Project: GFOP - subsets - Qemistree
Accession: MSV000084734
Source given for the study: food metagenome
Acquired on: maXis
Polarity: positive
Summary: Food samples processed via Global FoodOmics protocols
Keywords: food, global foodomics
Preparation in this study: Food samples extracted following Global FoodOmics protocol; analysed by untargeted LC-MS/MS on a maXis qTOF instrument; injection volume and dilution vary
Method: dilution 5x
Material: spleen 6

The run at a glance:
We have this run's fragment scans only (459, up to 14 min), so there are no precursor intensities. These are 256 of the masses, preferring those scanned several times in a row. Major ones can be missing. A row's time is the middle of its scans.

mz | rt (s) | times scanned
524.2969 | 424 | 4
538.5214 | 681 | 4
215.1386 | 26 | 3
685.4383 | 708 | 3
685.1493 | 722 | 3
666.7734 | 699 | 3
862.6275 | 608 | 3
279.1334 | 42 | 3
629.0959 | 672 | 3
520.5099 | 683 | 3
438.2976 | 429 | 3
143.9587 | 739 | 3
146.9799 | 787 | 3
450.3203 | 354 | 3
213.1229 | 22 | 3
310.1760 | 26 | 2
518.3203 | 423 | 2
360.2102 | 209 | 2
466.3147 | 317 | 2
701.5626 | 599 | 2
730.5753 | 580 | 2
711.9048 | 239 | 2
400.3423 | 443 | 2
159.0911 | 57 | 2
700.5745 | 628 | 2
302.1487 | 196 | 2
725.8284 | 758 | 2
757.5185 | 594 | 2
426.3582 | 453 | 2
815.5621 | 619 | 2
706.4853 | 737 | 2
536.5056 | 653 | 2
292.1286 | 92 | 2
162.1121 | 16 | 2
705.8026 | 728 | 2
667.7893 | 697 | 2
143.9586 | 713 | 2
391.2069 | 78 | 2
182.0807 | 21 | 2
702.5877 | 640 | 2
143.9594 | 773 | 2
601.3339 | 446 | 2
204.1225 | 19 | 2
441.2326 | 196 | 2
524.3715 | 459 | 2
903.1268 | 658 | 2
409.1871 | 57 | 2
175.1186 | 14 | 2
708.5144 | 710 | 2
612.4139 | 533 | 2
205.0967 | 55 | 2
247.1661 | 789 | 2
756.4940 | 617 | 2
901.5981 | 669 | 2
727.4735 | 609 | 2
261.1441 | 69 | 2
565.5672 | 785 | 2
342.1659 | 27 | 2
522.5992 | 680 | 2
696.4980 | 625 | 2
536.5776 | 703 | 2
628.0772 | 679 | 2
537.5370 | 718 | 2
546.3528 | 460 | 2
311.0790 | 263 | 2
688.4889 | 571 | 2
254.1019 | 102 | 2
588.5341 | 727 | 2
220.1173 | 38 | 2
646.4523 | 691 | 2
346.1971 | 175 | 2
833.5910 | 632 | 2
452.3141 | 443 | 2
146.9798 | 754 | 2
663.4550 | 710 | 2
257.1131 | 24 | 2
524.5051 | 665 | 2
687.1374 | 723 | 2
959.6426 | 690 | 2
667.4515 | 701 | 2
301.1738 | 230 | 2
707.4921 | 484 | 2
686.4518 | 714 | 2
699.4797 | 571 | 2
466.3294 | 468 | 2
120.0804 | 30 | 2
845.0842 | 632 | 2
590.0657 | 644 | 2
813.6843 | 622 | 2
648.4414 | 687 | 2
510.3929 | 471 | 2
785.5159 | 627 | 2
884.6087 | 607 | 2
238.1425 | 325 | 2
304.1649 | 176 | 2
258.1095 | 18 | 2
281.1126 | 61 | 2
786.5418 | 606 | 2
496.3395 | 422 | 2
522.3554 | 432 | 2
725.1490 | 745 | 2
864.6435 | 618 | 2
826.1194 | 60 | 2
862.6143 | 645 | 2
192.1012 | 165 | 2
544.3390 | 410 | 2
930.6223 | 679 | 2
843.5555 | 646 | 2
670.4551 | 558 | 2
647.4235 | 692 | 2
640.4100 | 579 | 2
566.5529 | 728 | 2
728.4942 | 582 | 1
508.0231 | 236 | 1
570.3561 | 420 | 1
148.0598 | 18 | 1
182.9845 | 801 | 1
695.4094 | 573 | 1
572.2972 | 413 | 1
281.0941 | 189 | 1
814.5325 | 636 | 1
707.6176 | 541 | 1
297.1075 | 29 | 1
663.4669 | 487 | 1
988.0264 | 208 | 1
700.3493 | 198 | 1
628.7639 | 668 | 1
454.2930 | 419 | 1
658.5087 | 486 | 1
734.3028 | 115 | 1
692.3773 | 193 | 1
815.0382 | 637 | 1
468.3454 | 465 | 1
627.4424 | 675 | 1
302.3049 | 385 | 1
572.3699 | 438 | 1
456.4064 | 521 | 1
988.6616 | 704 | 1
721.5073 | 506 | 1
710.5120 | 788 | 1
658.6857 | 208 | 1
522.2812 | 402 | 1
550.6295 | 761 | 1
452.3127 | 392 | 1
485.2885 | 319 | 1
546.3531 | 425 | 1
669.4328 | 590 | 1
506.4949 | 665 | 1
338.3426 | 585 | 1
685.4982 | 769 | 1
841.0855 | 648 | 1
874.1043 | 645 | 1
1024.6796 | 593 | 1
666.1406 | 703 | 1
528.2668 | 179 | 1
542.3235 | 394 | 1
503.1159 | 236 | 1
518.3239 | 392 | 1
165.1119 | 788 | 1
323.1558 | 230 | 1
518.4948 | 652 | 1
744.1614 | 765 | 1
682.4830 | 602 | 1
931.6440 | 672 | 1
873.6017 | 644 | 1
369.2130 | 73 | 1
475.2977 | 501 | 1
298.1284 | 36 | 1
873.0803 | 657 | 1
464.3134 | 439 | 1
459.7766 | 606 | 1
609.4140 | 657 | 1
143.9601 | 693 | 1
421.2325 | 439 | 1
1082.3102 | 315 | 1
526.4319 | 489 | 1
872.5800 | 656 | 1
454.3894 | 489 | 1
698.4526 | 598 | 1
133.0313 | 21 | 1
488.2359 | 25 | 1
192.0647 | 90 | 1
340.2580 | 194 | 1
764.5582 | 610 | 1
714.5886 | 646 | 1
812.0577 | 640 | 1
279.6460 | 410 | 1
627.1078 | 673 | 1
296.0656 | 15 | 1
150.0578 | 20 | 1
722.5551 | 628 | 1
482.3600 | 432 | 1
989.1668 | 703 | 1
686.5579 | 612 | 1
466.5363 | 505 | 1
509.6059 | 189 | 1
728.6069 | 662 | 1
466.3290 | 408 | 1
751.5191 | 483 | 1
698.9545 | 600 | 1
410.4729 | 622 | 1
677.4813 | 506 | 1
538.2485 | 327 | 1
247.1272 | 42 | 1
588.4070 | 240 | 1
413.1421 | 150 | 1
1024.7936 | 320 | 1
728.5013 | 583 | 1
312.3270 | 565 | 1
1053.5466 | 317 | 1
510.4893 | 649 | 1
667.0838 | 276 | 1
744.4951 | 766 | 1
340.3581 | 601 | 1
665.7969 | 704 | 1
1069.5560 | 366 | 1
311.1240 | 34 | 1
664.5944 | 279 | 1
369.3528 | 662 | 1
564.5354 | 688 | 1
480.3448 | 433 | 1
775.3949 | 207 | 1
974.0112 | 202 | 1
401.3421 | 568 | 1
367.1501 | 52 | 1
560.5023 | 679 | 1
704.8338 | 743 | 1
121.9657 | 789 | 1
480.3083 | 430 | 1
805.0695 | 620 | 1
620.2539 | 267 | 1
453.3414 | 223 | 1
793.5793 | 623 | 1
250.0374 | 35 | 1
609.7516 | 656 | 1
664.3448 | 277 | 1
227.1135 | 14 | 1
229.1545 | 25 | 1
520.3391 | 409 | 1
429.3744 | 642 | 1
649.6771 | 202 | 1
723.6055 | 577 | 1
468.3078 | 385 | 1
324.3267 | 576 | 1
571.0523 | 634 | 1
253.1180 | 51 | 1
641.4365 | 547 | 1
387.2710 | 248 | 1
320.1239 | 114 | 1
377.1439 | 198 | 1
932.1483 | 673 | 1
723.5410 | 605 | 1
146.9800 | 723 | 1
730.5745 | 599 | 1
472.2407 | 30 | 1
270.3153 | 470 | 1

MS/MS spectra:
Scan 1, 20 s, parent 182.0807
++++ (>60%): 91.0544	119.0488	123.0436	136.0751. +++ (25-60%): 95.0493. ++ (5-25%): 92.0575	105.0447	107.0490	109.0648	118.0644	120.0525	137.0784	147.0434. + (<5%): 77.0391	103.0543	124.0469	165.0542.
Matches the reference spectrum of Tyrosine. Formula C9H11NO3, ion [M+H]+, structure NC(Cc1ccc(O)cc1)C(=O)O. (Organic acids and derivatives / Carboxylic acids and derivatives).
Fragment ions: m/z 165.0542 C9H9O3+ | m/z 147.0434 C9H7O2+ | m/z 136.0751 C8H10NO+ tyrosine immonium | m/z 123.0436 C7H7O2+ | m/z 119.0488 C8H7O+ | m/z 118.0644 C8H8N+ | m/z 109.0648 C7H9O+ (piece *Cc1ccc(O)cc1) | m/z 107.0490 C7H7O+ hydroxybenzyl | m/z 103.0543 C8H7+ | m/z 95.0493 C6H7O+ (piece *c1ccc(O)cc1) | m/z 91.0544 C7H7+ benzyl/tropylium | m/z 77.0391 C6H5+ phenyl

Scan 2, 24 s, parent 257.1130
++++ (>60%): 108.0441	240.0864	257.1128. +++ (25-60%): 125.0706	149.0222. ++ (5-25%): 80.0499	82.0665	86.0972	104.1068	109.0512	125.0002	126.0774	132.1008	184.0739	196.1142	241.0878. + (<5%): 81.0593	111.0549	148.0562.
Tentatively 1-(beta-Ribofuranosyl)-1,4-dihydronicotinamide, NC(=O)C1=CN(C2OC(CO)C(O)C2O)C=CC1 (C11H16N2O5, [M+H]+). (p = 0.55).
Fragment ions: m/z 257.1128 C11H17N2O5+ precursor | m/z 240.0864 C11H14NO5+ | m/z 149.0222 C8H5O3+ | m/z 132.1008 C6H14NO2+ | m/z 125.0706 C6H9N2O+ | m/z 108.0441 C6H6NO+ | m/z 104.1068 C5H14NO+ | m/z 86.0972 C5H12N+ | m/z 80.0499 C5H6N+
Structure candidates for C11H16N2O5 [M+H]+, most likely first: 1-(beta-Ribofuranosyl)-1,4-dihydronicotinamide, NC(=O)C1=CN(C2OC(CO)C(O)C2O)C=CC1 0.55 | NC(=O)C1=CN(C2(O)COC(CO)C2O)C=CC1 0.03 | other 0.42

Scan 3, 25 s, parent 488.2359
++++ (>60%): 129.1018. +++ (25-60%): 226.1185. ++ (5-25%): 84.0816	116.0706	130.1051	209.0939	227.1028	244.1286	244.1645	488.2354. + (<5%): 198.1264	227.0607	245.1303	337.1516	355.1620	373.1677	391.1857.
Tentatively Ac-SDKP, CC(=O)NC(CO)C(=O)NC(CC(=O)O)C(=O)NC(CCCCN)C(=O)N1CCCC1C(=O)O or a related isomer (C20H33N5O9, [M+H]+). (p = 0.64). Class: Polypeptides.
Fragment ions: m/z 488.2354 C20H34N5O9+ precursor | m/z 355.1620 C15H23N4O6+ | m/z 244.1645 C11H22N3O3+ | m/z 244.1286 C10H18N3O4+ | m/z 227.1028 C10H15N2O4+ | m/z 226.1185 C10H16N3O3+ | m/z 129.1018 C6H13N2O+ | m/z 116.0706 C5H10NO2+ | m/z 84.0816 C5H10N+

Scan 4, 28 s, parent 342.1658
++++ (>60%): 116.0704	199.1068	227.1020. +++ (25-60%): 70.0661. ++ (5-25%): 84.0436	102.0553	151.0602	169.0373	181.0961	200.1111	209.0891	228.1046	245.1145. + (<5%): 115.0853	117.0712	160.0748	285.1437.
[M+H]+ of C15H23N3O6; probably Pro-Glu-Pro, O=C(O)CCC(NC(=O)C1CCCN1)C(=O)N1CCCC1C(=O)O or a near isomer. (p = 0.71). Class: Polypeptides.
Fragment ions: m/z 227.1020 C10H15N2O4+ | m/z 199.1068 C9H15N2O3+ | m/z 181.0961 C9H13N2O2+ | m/z 151.0602 C5H11O5+ | m/z 116.0704 C5H10NO2+ | m/z 115.0853 C5H11N2O+ | m/z 102.0553 C4H8NO2+ | m/z 84.0436 C4H6NO+ | m/z 70.0661 C4H8N+

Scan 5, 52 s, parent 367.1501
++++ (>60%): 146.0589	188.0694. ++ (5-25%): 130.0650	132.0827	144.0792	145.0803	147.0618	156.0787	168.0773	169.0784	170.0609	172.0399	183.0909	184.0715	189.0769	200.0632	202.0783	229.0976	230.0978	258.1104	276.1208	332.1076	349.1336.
Formula C17H22N2O7, ion [M+H]+. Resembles 1-beta-D-Glucopyranosyl-L-tryptophan (NC(Cc1cn(C2OC(CO)C(O)C(O)C2O)c2ccccc12)C(=O)O) but not peak for peak; possibly an isomer. Belongs to Nucleosides, nucleotides, and analogues > Nucleoside and nucleotide analogues.
Fragment ions: m/z 276.1208 C15H18NO4+ | m/z 258.1104 C15H16NO3+ | m/z 229.0976 C13H13N2O2+ | m/z 188.0694 C11H10NO2+ | m/z 183.0909 C12H11N2+ | m/z 170.0609 C11H8NO+ | m/z 146.0589 C9H8NO+ | m/z 144.0792 C10H10N+ | m/z 130.0650 C9H8N+

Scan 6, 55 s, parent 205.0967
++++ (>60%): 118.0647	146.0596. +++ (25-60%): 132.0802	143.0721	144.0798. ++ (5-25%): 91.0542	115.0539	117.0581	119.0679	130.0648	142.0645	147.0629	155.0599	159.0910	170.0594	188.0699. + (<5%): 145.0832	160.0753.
Neutral formula C11H12N2O2 ([M+H]+); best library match Tryptophan, SMILES NC(Cc1c[nH]c2ccccc12)C(=O)O. A positional isomer or stereoisomer could give the same spectrum. (Organoheterocyclic compounds / Indoles and derivatives).
Fragment ions: m/z 188.0699 C11H10NO2+ | m/z 170.0594 C11H8NO+ | m/z 159.0910 C10H11N2+ tryptophan immonium | m/z 146.0596 C9H8NO+ | m/z 144.0798 C10H10N+ | m/z 142.0645 C10H8N+ | m/z 132.0802 C9H10N+ (piece *Cc1c[nH]c2ccccc12) | m/z 130.0648 C9H8N+ indolylmethyl (quinolinium) | m/z 118.0647 C8H8N+ (piece *c1c[nH]c2ccccc12) | m/z 115.0539 C9H7+ | m/z 91.0542 C7H7+

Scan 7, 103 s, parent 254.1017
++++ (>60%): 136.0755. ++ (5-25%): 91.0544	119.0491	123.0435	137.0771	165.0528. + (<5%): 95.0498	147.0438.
Tentatively N-Lactoyl-tyrosine (N-Lac-Tyr), CC(O)C(=O)NC(Cc1ccc(O)cc1)C(=O)O (C12H15NO5, [M+H]+). (p = 0.67). Class: Carboxylic acids and derivatives.
Fragment ions: m/z 165.0528 C9H9O3+ | m/z 147.0438 C9H7O2+ | m/z 136.0755 C8H10NO+ | m/z 123.0435 C7H7O2+ | m/z 119.0491 C8H7O+ | m/z 91.0544 C7H7+
Structure candidates for C12H15NO5 [M+H]+, most likely first: N-Lactoyl-tyrosine (N-Lac-Tyr), CC(O)C(=O)NC(Cc1ccc(O)cc1)C(=O)O 0.67 | other 0.33

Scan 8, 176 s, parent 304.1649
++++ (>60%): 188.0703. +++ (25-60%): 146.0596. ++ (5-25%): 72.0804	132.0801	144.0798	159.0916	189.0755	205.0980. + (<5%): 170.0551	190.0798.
Tentatively Val-trp, CC(C)C(N)C(=O)NC(Cc1c[nH]c2ccccc12)C(=O)O or a related isomer (C16H21N3O3, [M+H]+). (p = 0.63). Class: Carboxylic acids and derivatives.
Fragment ions: m/z 205.0980 C11H13N2O2+ | m/z 188.0703 C11H10NO2+ | m/z 170.0551 C6H8N3O3+ | m/z 159.0916 C10H11N2+ | m/z 146.0596 C9H8NO+ | m/z 144.0798 C10H10N+ | m/z 132.0801 C9H10N+ | m/z 72.0804 C4H10N+

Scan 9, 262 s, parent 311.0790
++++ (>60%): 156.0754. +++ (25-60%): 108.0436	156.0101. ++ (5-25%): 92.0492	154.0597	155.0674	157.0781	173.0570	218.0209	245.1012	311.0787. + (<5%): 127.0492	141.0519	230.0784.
Likely Sulfadimethoxine, COc1cc(NS(=O)(=O)c2ccc(N)cc2)nc(OC)n1 (C12H14N4O4S, [M+H]+). (p = 0.79). Class: Benzene and substituted derivatives.
Fragment ions: m/z 311.0787 C12H15N4O4S+ precursor | m/z 245.1012 C12H13N4O2+ | m/z 156.0754 C6H10N3O2+ (piece *Nc1cc(OC)nc(OC)n1) | m/z 156.0101 C6H6NO2S+ (piece *S(=O)(=O)c1ccc(N)cc1) | m/z 154.0597 C6H8N3O2+ (piece *Nc1cc(OC)nc(OC)n1) | m/z 108.0436 C6H6NO+ | m/z 92.0492 C6H6N+ (piece *c1ccc(N)cc1)
Structure candidates for C12H14N4O4S [M+H]+, most likely first: Sulfadimethoxine, COc1cc(NS(=O)(=O)c2ccc(N)cc2)nc(OC)n1 0.79 | sulphamoprine, COc1cc(OC)nc(NS(=O)(=O)c2ccc(N)cc2)n1 0.09 | Sulfadoxine, COc1ncnc(NS(=O)(=O)c2ccc(N)cc2)c1OC 0.05 | other 0.07

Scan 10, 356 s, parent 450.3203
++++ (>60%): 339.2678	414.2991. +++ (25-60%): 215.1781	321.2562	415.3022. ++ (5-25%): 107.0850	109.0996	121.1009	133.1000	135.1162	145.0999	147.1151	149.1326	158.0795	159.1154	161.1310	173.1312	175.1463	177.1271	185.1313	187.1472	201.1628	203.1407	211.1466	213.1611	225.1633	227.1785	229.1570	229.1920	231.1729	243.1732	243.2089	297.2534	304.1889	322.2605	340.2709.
C26H43NO5, seen as [M+H]+. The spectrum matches glycodeoxycholic acid, CC(CCC(=O)NCC(=O)O)C1CCC2C3CCC4CC(O)CCC4(C)C3CC(O)C12C (MSI level 2). Belongs to Steroids and steroid derivatives.
Fragment ions: m/z 414.2991 C26H40NO3+ | m/z 339.2678 C24H35O+ | m/z 321.2562 C24H33+ | m/z 304.1889 C18H26NO3+ | m/z 243.2089 C18H27+ | m/z 243.1732 C17H23O+ | m/z 231.1729 C16H23O+ | m/z 229.1570 C16H21O+ | m/z 227.1785 C17H23+ | m/z 225.1633 C17H21+ | m/z 215.1781 C16H23+ | m/z 211.1466 C16H19+ | m/z 201.1628 C15H21+ | m/z 187.1472 C14H19+ | m/z 185.1313 C14H17+ | m/z 177.1271 C12H17O+ | m/z 175.1463 C13H19+ | m/z 173.1312 C13H17+ | m/z 161.1310 C12H17+ | m/z 159.1154 C12H15+ | m/z 158.0795 C7H12NO3+ (piece *C(C)CCC(=O)NCC(=O)O) | m/z 149.1326 C11H17+ | m/z 147.1151 C11H15+ | m/z 145.0999 C11H13+ | m/z 135.1162 C10H15+ | m/z 133.1000 C10H13+ | m/z 121.1009 C9H13+ | m/z 109.0996 C8H13+ | m/z 107.0850 C8H11+

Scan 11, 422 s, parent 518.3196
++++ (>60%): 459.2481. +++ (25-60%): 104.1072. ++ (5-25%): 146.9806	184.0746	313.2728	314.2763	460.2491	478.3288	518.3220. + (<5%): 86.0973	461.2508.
Level 3: C24H50NO7P | [M+Na]+ | LPC 16:0 or isomer. Class: lysophosphatidylcholine.
Fragment ions: m/z 518.3220 C24H50NNaO7P+ precursor | m/z 459.2481 C21H41NaO7P+ | m/z 313.2728 C19H37O3+ | m/z 146.9806 C2H5NaO4P+ | m/z 104.1072 C5H14NO+ | m/z 86.0973 C5H12N+

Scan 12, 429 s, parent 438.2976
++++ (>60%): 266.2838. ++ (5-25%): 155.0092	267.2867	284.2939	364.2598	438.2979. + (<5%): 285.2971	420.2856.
LPE O-16:1, C21H44NO6P, [M+H]+ (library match). Belongs to ether lysophosphatidylethanolamine.
Fragment ions: m/z 438.2979 C21H45NO6P+ precursor | m/z 420.2856 C21H43NO5P+ | m/z 364.2598 C18H39NO4P+ | m/z 284.2939 C18H38NO+ | m/z 266.2838 C18H36N+ | m/z 155.0092 C3H8O5P+

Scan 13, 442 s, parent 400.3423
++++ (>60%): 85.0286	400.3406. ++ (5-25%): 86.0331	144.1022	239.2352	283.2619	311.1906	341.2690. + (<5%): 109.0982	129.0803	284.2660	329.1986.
CAR 16:0, C23H45NO4, [M+H]+; acylcarnitine by its class-specific fragments.
Fragment ions: m/z 400.3406 C23H46NO4+ precursor | m/z 341.2690 C20H37O4+ | m/z 283.2619 C18H35O2+ | m/z 239.2352 C16H31O+ | m/z 144.1022 C7H14NO2+ | m/z 85.0286 C4H5O2+

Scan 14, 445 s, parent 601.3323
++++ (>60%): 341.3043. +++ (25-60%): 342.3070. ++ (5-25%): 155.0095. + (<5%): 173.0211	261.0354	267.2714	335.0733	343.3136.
Probably LPI 18:0, C27H53O12P, as [M+H]+. (p = 0.78).
Fragment ions: m/z 341.3043 C21H41O3+ | m/z 155.0095 C3H8O5P+

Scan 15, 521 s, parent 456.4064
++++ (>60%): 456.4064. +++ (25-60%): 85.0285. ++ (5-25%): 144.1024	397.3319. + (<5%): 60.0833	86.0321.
Lipid: CAR 20:0 (C27H53NO4, [M+H]+).
Fragment ions: m/z 456.4064 C27H54NO4+ precursor | m/z 397.3319 C24H45O4+ | m/z 144.1024 C7H14NO2+ | m/z 85.0285 C4H5O2+

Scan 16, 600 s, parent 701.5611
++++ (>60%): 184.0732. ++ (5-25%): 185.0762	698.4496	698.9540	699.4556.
sphingomyelin; SM 34:2;O2; C39H77N2O6P; [M+H]+. Sum composition; the individual chains are not resolved.
Fragment ions: m/z 184.0732 C5H15NO4P+

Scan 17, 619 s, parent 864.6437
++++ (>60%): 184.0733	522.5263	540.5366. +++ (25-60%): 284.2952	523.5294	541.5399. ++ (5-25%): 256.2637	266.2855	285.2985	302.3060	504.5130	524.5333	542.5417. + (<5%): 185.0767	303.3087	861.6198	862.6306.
Fragments are those of a phosphatidylcholine. Mass fits PC 42:5, C50H90NO8P, as [M+H]+.
Fragment ions: m/z 540.5366 C34H70NO3+ | m/z 504.5130 C34H66NO+ | m/z 302.3060 C18H40NO2+ | m/z 284.2952 C18H38NO+ | m/z 266.2855 C18H36N+ | m/z 256.2637 C16H34NO+ | m/z 184.0733 C5H15NO4P+

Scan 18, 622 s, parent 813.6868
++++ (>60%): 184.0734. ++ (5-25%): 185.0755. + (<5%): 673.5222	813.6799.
Level 3: SM 42:2;O2 | C47H93N2O6P | [M+H]+.
Fragment ions: m/z 813.6799 C47H94N2O6P+ precursor | m/z 673.5222 C37H74N2O6P+ | m/z 184.0734 C5H15NO4P+

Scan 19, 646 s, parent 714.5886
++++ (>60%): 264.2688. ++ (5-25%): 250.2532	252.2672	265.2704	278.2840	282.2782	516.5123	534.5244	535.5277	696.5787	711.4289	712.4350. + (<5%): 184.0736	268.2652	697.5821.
Level 3: HexCer 18:1;O2/17:0 | C41H79NO8 | [M+H]+.
Fragment ions: m/z 696.5787 C41H78NO7+ | m/z 534.5244 C35H68NO2+ | m/z 516.5123 C35H66NO+ | m/z 282.2782 C18H36NO+ | m/z 278.2840 C19H36N+ | m/z 264.2688 C18H34N+ | m/z 252.2672 C17H34N+ | m/z 250.2532 C17H32N+

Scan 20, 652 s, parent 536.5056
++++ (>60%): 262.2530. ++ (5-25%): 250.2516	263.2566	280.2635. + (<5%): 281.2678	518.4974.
A weak lead: Cer 34:2;O2, C34H65NO3, [M+H]+. (p = 0.54).
Fragment ions: m/z 280.2635 C18H34NO+ | m/z 262.2530 C18H32N+ | m/z 250.2516 C17H32N+

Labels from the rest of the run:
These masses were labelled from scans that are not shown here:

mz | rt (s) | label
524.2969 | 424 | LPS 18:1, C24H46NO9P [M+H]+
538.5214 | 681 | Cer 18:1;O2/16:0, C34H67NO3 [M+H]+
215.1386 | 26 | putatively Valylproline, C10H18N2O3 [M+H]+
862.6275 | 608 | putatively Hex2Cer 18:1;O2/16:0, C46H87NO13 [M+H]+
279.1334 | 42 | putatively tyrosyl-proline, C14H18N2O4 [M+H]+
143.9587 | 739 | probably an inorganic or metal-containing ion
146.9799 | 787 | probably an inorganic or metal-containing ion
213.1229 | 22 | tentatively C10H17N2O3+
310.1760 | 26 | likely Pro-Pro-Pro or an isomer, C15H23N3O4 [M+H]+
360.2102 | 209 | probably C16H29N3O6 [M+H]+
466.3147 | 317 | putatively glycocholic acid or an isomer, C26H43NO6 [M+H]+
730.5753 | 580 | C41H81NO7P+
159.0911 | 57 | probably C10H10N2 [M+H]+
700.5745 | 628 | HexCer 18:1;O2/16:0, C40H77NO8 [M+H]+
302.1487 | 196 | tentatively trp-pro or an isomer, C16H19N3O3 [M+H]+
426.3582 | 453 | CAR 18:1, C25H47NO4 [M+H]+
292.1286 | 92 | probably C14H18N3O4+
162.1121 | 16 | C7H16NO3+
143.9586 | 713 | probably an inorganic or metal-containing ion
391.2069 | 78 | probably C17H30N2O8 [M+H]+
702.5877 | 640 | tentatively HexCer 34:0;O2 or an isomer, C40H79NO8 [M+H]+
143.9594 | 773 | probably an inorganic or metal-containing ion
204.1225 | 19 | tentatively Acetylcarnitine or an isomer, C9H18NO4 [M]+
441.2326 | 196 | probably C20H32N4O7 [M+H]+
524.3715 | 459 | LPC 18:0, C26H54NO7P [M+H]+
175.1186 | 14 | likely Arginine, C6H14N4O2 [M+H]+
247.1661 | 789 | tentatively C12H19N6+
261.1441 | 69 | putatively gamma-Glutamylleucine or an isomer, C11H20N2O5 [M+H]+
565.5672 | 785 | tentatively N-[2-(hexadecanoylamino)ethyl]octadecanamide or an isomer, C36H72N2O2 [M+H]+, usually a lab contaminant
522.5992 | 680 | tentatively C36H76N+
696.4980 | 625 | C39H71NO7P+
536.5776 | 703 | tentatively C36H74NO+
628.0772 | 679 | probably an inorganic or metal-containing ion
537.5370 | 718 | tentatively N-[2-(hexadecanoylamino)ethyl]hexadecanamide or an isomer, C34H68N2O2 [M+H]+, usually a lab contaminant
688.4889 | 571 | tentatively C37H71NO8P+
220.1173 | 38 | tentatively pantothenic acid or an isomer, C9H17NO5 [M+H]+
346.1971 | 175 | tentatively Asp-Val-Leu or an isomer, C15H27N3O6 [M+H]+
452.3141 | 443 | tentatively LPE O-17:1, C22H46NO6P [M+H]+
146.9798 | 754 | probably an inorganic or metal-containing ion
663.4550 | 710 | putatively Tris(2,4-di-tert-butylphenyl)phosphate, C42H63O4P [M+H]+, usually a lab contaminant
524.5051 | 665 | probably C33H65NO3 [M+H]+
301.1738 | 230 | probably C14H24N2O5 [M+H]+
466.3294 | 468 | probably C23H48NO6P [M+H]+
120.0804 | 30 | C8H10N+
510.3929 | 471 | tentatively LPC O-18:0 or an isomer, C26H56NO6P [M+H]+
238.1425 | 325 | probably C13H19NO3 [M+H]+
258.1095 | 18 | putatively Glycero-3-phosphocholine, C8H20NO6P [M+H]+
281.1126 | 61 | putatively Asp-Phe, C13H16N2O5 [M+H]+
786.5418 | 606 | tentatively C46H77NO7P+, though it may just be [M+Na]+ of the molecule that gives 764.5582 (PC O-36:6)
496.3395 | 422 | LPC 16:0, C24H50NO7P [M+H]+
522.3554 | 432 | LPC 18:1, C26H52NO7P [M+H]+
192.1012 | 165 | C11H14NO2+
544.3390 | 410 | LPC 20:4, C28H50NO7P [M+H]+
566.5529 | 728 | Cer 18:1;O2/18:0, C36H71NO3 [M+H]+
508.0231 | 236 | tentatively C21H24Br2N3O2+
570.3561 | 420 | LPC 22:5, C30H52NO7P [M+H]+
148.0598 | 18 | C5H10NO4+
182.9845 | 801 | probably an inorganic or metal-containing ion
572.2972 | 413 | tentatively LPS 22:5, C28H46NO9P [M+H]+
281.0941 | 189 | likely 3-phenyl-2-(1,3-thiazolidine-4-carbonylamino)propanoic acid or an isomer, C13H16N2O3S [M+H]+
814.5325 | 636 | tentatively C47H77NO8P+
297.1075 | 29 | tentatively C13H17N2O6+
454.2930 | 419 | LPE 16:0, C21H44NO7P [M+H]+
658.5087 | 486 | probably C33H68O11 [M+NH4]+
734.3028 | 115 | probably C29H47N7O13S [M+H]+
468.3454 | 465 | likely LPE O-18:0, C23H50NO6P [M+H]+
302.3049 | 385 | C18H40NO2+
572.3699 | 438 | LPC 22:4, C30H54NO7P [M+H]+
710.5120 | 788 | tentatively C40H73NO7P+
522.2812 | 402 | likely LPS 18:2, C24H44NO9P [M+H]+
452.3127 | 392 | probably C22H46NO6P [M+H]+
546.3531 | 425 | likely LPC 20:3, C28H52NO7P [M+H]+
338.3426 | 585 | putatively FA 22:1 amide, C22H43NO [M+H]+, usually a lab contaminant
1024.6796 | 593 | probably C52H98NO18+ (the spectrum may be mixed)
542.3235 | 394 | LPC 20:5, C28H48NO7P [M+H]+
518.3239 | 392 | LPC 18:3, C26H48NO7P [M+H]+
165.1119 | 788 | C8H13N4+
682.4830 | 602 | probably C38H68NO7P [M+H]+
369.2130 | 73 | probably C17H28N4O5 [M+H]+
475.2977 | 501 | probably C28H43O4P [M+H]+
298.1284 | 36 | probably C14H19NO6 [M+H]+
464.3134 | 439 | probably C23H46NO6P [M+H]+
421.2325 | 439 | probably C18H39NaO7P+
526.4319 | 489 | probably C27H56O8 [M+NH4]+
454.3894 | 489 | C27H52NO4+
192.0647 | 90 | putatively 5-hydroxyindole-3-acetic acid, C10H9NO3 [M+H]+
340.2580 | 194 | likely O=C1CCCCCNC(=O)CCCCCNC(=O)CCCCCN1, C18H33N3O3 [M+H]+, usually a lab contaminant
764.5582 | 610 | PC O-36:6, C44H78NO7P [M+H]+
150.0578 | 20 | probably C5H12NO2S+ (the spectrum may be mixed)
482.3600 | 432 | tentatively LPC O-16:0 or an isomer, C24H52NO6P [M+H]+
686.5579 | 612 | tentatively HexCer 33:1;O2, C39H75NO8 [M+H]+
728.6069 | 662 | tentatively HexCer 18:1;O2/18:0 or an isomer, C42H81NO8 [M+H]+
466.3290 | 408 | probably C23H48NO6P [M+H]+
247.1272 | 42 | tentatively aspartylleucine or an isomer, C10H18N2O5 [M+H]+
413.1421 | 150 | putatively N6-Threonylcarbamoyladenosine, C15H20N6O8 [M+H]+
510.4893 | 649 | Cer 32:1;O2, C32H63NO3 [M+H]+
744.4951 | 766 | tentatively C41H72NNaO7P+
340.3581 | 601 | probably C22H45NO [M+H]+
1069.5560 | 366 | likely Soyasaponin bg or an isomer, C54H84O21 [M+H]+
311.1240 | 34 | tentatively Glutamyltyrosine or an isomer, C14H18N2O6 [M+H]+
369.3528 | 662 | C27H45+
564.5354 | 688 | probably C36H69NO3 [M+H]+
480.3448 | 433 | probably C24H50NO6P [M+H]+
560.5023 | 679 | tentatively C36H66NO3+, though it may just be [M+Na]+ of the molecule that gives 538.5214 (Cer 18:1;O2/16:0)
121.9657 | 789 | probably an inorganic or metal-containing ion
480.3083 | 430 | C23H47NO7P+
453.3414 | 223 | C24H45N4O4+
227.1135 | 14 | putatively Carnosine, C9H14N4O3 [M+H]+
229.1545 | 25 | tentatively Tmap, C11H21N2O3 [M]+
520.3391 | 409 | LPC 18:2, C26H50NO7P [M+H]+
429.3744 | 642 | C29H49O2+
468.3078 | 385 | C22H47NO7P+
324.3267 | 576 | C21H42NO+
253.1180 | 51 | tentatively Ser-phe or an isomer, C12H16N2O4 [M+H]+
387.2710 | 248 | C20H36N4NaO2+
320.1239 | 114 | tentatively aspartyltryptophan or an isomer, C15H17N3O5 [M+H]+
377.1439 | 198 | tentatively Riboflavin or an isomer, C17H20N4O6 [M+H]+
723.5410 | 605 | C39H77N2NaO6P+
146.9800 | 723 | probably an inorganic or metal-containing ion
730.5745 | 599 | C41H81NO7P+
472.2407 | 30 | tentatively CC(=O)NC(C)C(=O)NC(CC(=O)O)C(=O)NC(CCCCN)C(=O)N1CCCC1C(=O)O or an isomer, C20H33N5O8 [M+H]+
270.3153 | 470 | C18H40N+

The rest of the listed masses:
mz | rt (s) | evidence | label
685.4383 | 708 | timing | probably [M+Na]+ of the molecule that gives 663.4550 (putatively Tris(2,4-di-tert-butylphenyl)phosphate), usually a lab contaminant
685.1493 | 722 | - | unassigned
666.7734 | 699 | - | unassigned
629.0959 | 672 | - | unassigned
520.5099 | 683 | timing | probably [M+H-H2O]+ of the molecule that gives 538.5214 (Cer 18:1;O2/16:0)
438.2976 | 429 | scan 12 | putatively LPE O-16:1, C21H44NO6P [M+H]+
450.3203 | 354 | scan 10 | putatively glycodeoxycholic acid, C26H43NO5 [M+H]+
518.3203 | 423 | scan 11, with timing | probably [M+Na]+ of the molecule that gives 496.3395 (LPC 16:0)
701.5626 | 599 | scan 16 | SM 34:2;O2, C39H77N2O6P [M+H]+
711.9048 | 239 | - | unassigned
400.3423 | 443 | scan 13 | CAR 16:0, C23H45NO4 [M+H]+
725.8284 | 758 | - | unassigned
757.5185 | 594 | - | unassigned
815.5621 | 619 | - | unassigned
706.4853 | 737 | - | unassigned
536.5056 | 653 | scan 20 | tentatively Cer 34:2;O2, C34H65NO3 [M+H]+
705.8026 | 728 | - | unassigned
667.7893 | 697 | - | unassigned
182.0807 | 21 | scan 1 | putatively Tyrosine, C9H11NO3 [M+H]+
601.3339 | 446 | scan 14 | likely LPI 18:0, C27H53O12P [M+H]+
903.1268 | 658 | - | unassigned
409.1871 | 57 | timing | probably [2M+H]+ of the molecule that gives 205.0967 (putatively Tryptophan)
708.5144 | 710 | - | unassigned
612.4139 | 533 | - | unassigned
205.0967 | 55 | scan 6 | putatively Tryptophan, C11H12N2O2 [M+H]+
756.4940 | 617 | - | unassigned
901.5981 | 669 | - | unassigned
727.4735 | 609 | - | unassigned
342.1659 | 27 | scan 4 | likely Pro-Glu-Pro or an isomer, C15H23N3O6 [M+H]+
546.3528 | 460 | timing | probably [M+Na]+ of the molecule that gives 524.3715 (LPC 18:0)
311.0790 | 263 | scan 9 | likely Sulfadimethoxine, C12H14N4O4S [M+H]+, often an added standard
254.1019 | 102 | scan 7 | tentatively N-Lactoyl-tyrosine (N-Lac-Tyr), C12H15NO5 [M+H]+
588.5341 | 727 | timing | probably [M+Na]+ of the molecule that gives 566.5529 (Cer 18:1;O2/18:0)
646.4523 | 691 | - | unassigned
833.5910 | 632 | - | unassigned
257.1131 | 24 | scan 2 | tentatively 1-(beta-Ribofuranosyl)-1,4-dihydronicotinamide, C11H16N2O5 [M+H]+
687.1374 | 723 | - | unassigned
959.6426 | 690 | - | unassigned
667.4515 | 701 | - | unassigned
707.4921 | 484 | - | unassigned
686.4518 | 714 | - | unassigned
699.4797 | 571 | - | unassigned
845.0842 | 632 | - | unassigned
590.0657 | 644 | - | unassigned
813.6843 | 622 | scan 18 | SM 42:2;O2, C47H93N2O6P [M+H]+
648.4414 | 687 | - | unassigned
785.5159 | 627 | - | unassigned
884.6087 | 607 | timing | probably [M+Na]+ of the molecule that gives 862.6275 (putatively Hex2Cer 18:1;O2/16:0)
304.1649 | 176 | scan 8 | tentatively Val-trp or an isomer, C16H21N3O3 [M+H]+
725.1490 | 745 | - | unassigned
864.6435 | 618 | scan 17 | PC 42:5, C50H90NO8P [M+H]+
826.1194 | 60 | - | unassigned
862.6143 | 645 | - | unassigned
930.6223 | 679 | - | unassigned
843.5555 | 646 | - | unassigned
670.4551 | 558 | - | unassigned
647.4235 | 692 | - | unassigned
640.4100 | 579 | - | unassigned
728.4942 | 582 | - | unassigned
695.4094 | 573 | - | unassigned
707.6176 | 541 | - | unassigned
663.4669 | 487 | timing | probably [M+Na]+ of the molecule that gives 658.5087 (C33H68O11)
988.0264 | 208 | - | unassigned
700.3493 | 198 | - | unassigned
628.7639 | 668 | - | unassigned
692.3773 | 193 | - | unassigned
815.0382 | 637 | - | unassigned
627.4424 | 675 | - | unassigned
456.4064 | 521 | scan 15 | CAR 20:0, C27H53NO4 [M+H]+
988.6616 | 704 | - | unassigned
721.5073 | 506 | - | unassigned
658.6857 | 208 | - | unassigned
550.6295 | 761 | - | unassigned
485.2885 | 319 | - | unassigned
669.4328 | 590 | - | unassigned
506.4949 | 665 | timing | probably [M+H-H2O]+ of the molecule that gives 524.5051 (C33H65NO3)
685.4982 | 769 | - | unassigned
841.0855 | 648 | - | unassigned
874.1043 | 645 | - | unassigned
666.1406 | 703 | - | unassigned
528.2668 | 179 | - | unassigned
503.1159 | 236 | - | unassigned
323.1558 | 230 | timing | probably [M+Na]+ of the molecule that gives 301.1738 (C14H24N2O5)
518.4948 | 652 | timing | probably [M+H-H2O]+ of the molecule that gives 536.5056 (tentatively Cer 34:2;O2)
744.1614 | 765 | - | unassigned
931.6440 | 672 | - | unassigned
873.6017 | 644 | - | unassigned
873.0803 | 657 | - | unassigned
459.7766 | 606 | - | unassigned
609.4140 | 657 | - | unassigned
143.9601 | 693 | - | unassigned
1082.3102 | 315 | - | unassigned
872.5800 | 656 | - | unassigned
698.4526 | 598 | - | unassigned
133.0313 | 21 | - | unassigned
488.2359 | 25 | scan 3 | tentatively Ac-SDKP or an isomer, C20H33N5O9 [M+H]+
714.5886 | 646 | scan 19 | HexCer 18:1;O2/17:0, C41H79NO8 [M+H]+
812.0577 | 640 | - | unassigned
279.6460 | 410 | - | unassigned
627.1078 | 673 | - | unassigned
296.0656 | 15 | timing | probably [M+K]+ of the molecule that gives 258.1095 (putatively Glycero-3-phosphocholine)
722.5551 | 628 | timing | probably [M+Na]+ of the molecule that gives 700.5745 (HexCer 18:1;O2/16:0)
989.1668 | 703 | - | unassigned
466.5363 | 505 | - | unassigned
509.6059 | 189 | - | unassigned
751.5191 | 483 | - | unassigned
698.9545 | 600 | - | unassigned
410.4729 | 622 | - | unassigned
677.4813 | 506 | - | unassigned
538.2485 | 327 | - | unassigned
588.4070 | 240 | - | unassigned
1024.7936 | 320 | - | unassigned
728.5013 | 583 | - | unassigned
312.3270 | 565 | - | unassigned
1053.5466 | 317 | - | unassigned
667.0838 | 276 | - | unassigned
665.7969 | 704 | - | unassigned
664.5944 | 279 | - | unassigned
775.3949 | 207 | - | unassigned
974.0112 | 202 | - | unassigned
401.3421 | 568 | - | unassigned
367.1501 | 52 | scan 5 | tentatively 1-beta-D-Glucopyranosyl-L-tryptophan or an isomer, C17H22N2O7 [M+H]+
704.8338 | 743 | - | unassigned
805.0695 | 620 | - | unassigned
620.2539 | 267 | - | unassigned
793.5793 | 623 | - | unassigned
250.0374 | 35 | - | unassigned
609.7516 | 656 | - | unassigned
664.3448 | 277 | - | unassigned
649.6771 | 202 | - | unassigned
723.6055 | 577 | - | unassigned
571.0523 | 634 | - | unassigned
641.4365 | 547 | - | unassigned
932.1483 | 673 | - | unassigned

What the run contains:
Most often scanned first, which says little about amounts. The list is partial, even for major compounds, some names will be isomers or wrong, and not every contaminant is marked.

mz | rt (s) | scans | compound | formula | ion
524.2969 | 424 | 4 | LPS 18:1 | C24H46NO9P | [M+H]+
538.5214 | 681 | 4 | Cer 18:1;O2/16:0 | C34H67NO3 | [M+H]+
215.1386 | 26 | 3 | putatively Valylproline | C10H18N2O3 | [M+H]+
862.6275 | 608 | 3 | putatively Hex2Cer 18:1;O2/16:0 | C46H87NO13 | [M+H]+
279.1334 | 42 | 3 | putatively tyrosyl-proline | C14H18N2O4 | [M+H]+
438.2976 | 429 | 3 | putatively LPE O-16:1 | C21H44NO6P | [M+H]+
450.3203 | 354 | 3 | putatively glycodeoxycholic acid | C26H43NO5 | [M+H]+
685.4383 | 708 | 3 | putatively Tris(2,4-di-tert-butylphenyl)phosphate, usually a lab contaminant | C42H63O4P | probably [M+Na]+
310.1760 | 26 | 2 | likely Pro-Pro-Pro or an isomer | C15H23N3O4 | [M+H]+
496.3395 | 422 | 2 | LPC 16:0 | C24H50NO7P | [M+H]+
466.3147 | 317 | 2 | putatively glycocholic acid or an isomer | C26H43NO6 | [M+H]+
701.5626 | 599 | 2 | SM 34:2;O2 | C39H77N2O6P | [M+H]+
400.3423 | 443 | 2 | CAR 16:0 | C23H45NO4 | [M+H]+
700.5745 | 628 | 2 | HexCer 18:1;O2/16:0 | C40H77NO8 | [M+H]+
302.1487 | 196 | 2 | tentatively trp-pro or an isomer | C16H19N3O3 | [M+H]+
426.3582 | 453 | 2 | CAR 18:1 | C25H47NO4 | [M+H]+
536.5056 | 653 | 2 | tentatively Cer 34:2;O2 | C34H65NO3 | [M+H]+
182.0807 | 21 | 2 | putatively Tyrosine | C9H11NO3 | [M+H]+
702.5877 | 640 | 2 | tentatively HexCer 34:0;O2 or an isomer | C40H79NO8 | [M+H]+
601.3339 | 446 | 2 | likely LPI 18:0 | C27H53O12P | [M+H]+
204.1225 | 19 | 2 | tentatively Acetylcarnitine or an isomer | C9H18NO4 | [M]+
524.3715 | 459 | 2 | LPC 18:0 | C26H54NO7P | [M+H]+
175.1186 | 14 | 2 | likely Arginine | C6H14N4O2 | [M+H]+
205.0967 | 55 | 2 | putatively Tryptophan | C11H12N2O2 | [M+H]+
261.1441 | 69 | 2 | putatively gamma-Glutamylleucine or an isomer | C11H20N2O5 | [M+H]+
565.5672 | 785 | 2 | tentatively N-[2-(hexadecanoylamino)ethyl]octadecanamide or an isomer, usually a lab contaminant | C36H72N2O2 | [M+H]+
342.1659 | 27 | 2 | likely Pro-Glu-Pro or an isomer | C15H23N3O6 | [M+H]+
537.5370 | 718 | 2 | tentatively N-[2-(hexadecanoylamino)ethyl]hexadecanamide or an isomer, usually a lab contaminant | C34H68N2O2 | [M+H]+
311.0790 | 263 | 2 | likely Sulfadimethoxine, often an added standard | C12H14N4O4S | [M+H]+
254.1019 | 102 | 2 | tentatively N-Lactoyl-tyrosine (N-Lac-Tyr) | C12H15NO5 | [M+H]+
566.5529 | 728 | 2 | Cer 18:1;O2/18:0 | C36H71NO3 | [M+H]+
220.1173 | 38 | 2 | tentatively pantothenic acid or an isomer | C9H17NO5 | [M+H]+
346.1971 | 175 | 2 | tentatively Asp-Val-Leu or an isomer | C15H27N3O6 | [M+H]+
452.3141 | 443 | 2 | tentatively LPE O-17:1 | C22H46NO6P | [M+H]+
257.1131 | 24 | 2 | tentatively 1-(beta-Ribofuranosyl)-1,4-dihydronicotinamide | C11H16N2O5 | [M+H]+
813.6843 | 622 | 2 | SM 42:2;O2 | C47H93N2O6P | [M+H]+
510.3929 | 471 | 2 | tentatively LPC O-18:0 or an isomer | C26H56NO6P | [M+H]+
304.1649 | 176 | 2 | tentatively Val-trp or an isomer | C16H21N3O3 | [M+H]+
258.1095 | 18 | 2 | putatively Glycero-3-phosphocholine | C8H20NO6P | [M+H]+
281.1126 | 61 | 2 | putatively Asp-Phe | C13H16N2O5 | [M+H]+
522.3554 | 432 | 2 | LPC 18:1 | C26H52NO7P | [M+H]+
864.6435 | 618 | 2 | PC 42:5 | C50H90NO8P | [M+H]+
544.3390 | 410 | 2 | LPC 20:4 | C28H50NO7P | [M+H]+
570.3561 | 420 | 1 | LPC 22:5 | C30H52NO7P | [M+H]+
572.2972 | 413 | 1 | tentatively LPS 22:5 | C28H46NO9P | [M+H]+
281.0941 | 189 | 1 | likely 3-phenyl-2-(1,3-thiazolidine-4-carbonylamino)propanoic acid or an isomer | C13H16N2O3S | [M+H]+
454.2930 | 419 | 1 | LPE 16:0 | C21H44NO7P | [M+H]+
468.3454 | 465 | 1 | likely LPE O-18:0 | C23H50NO6P | [M+H]+
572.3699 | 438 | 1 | LPC 22:4 | C30H54NO7P | [M+H]+
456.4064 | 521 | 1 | CAR 20:0 | C27H53NO4 | [M+H]+
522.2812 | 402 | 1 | likely LPS 18:2 | C24H44NO9P | [M+H]+
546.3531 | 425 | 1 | likely LPC 20:3 | C28H52NO7P | [M+H]+
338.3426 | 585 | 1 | putatively FA 22:1 amide, usually a lab contaminant | C22H43NO | [M+H]+
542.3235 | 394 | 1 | LPC 20:5 | C28H48NO7P | [M+H]+
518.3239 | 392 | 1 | LPC 18:3 | C26H48NO7P | [M+H]+
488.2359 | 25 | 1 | tentatively Ac-SDKP or an isomer | C20H33N5O9 | [M+H]+
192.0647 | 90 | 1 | putatively 5-hydroxyindole-3-acetic acid | C10H9NO3 | [M+H]+
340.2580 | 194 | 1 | likely O=C1CCCCCNC(=O)CCCCCNC(=O)CCCCCN1, usually a lab contaminant | C18H33N3O3 | [M+H]+
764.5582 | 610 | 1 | PC O-36:6 | C44H78NO7P | [M+H]+
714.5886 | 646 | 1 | HexCer 18:1;O2/17:0 | C41H79NO8 | [M+H]+
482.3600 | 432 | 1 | tentatively LPC O-16:0 or an isomer | C24H52NO6P | [M+H]+
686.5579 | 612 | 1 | tentatively HexCer 33:1;O2 | C39H75NO8 | [M+H]+
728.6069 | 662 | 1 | tentatively HexCer 18:1;O2/18:0 or an isomer | C42H81NO8 | [M+H]+
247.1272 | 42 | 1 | tentatively aspartylleucine or an isomer | C10H18N2O5 | [M+H]+
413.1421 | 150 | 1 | putatively N6-Threonylcarbamoyladenosine | C15H20N6O8 | [M+H]+
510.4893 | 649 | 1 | Cer 32:1;O2 | C32H63NO3 | [M+H]+
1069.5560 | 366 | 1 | likely Soyasaponin bg or an isomer | C54H84O21 | [M+H]+
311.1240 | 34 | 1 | tentatively Glutamyltyrosine or an isomer | C14H18N2O6 | [M+H]+
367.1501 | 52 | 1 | tentatively 1-beta-D-Glucopyranosyl-L-tryptophan or an isomer | C17H22N2O7 | [M+H]+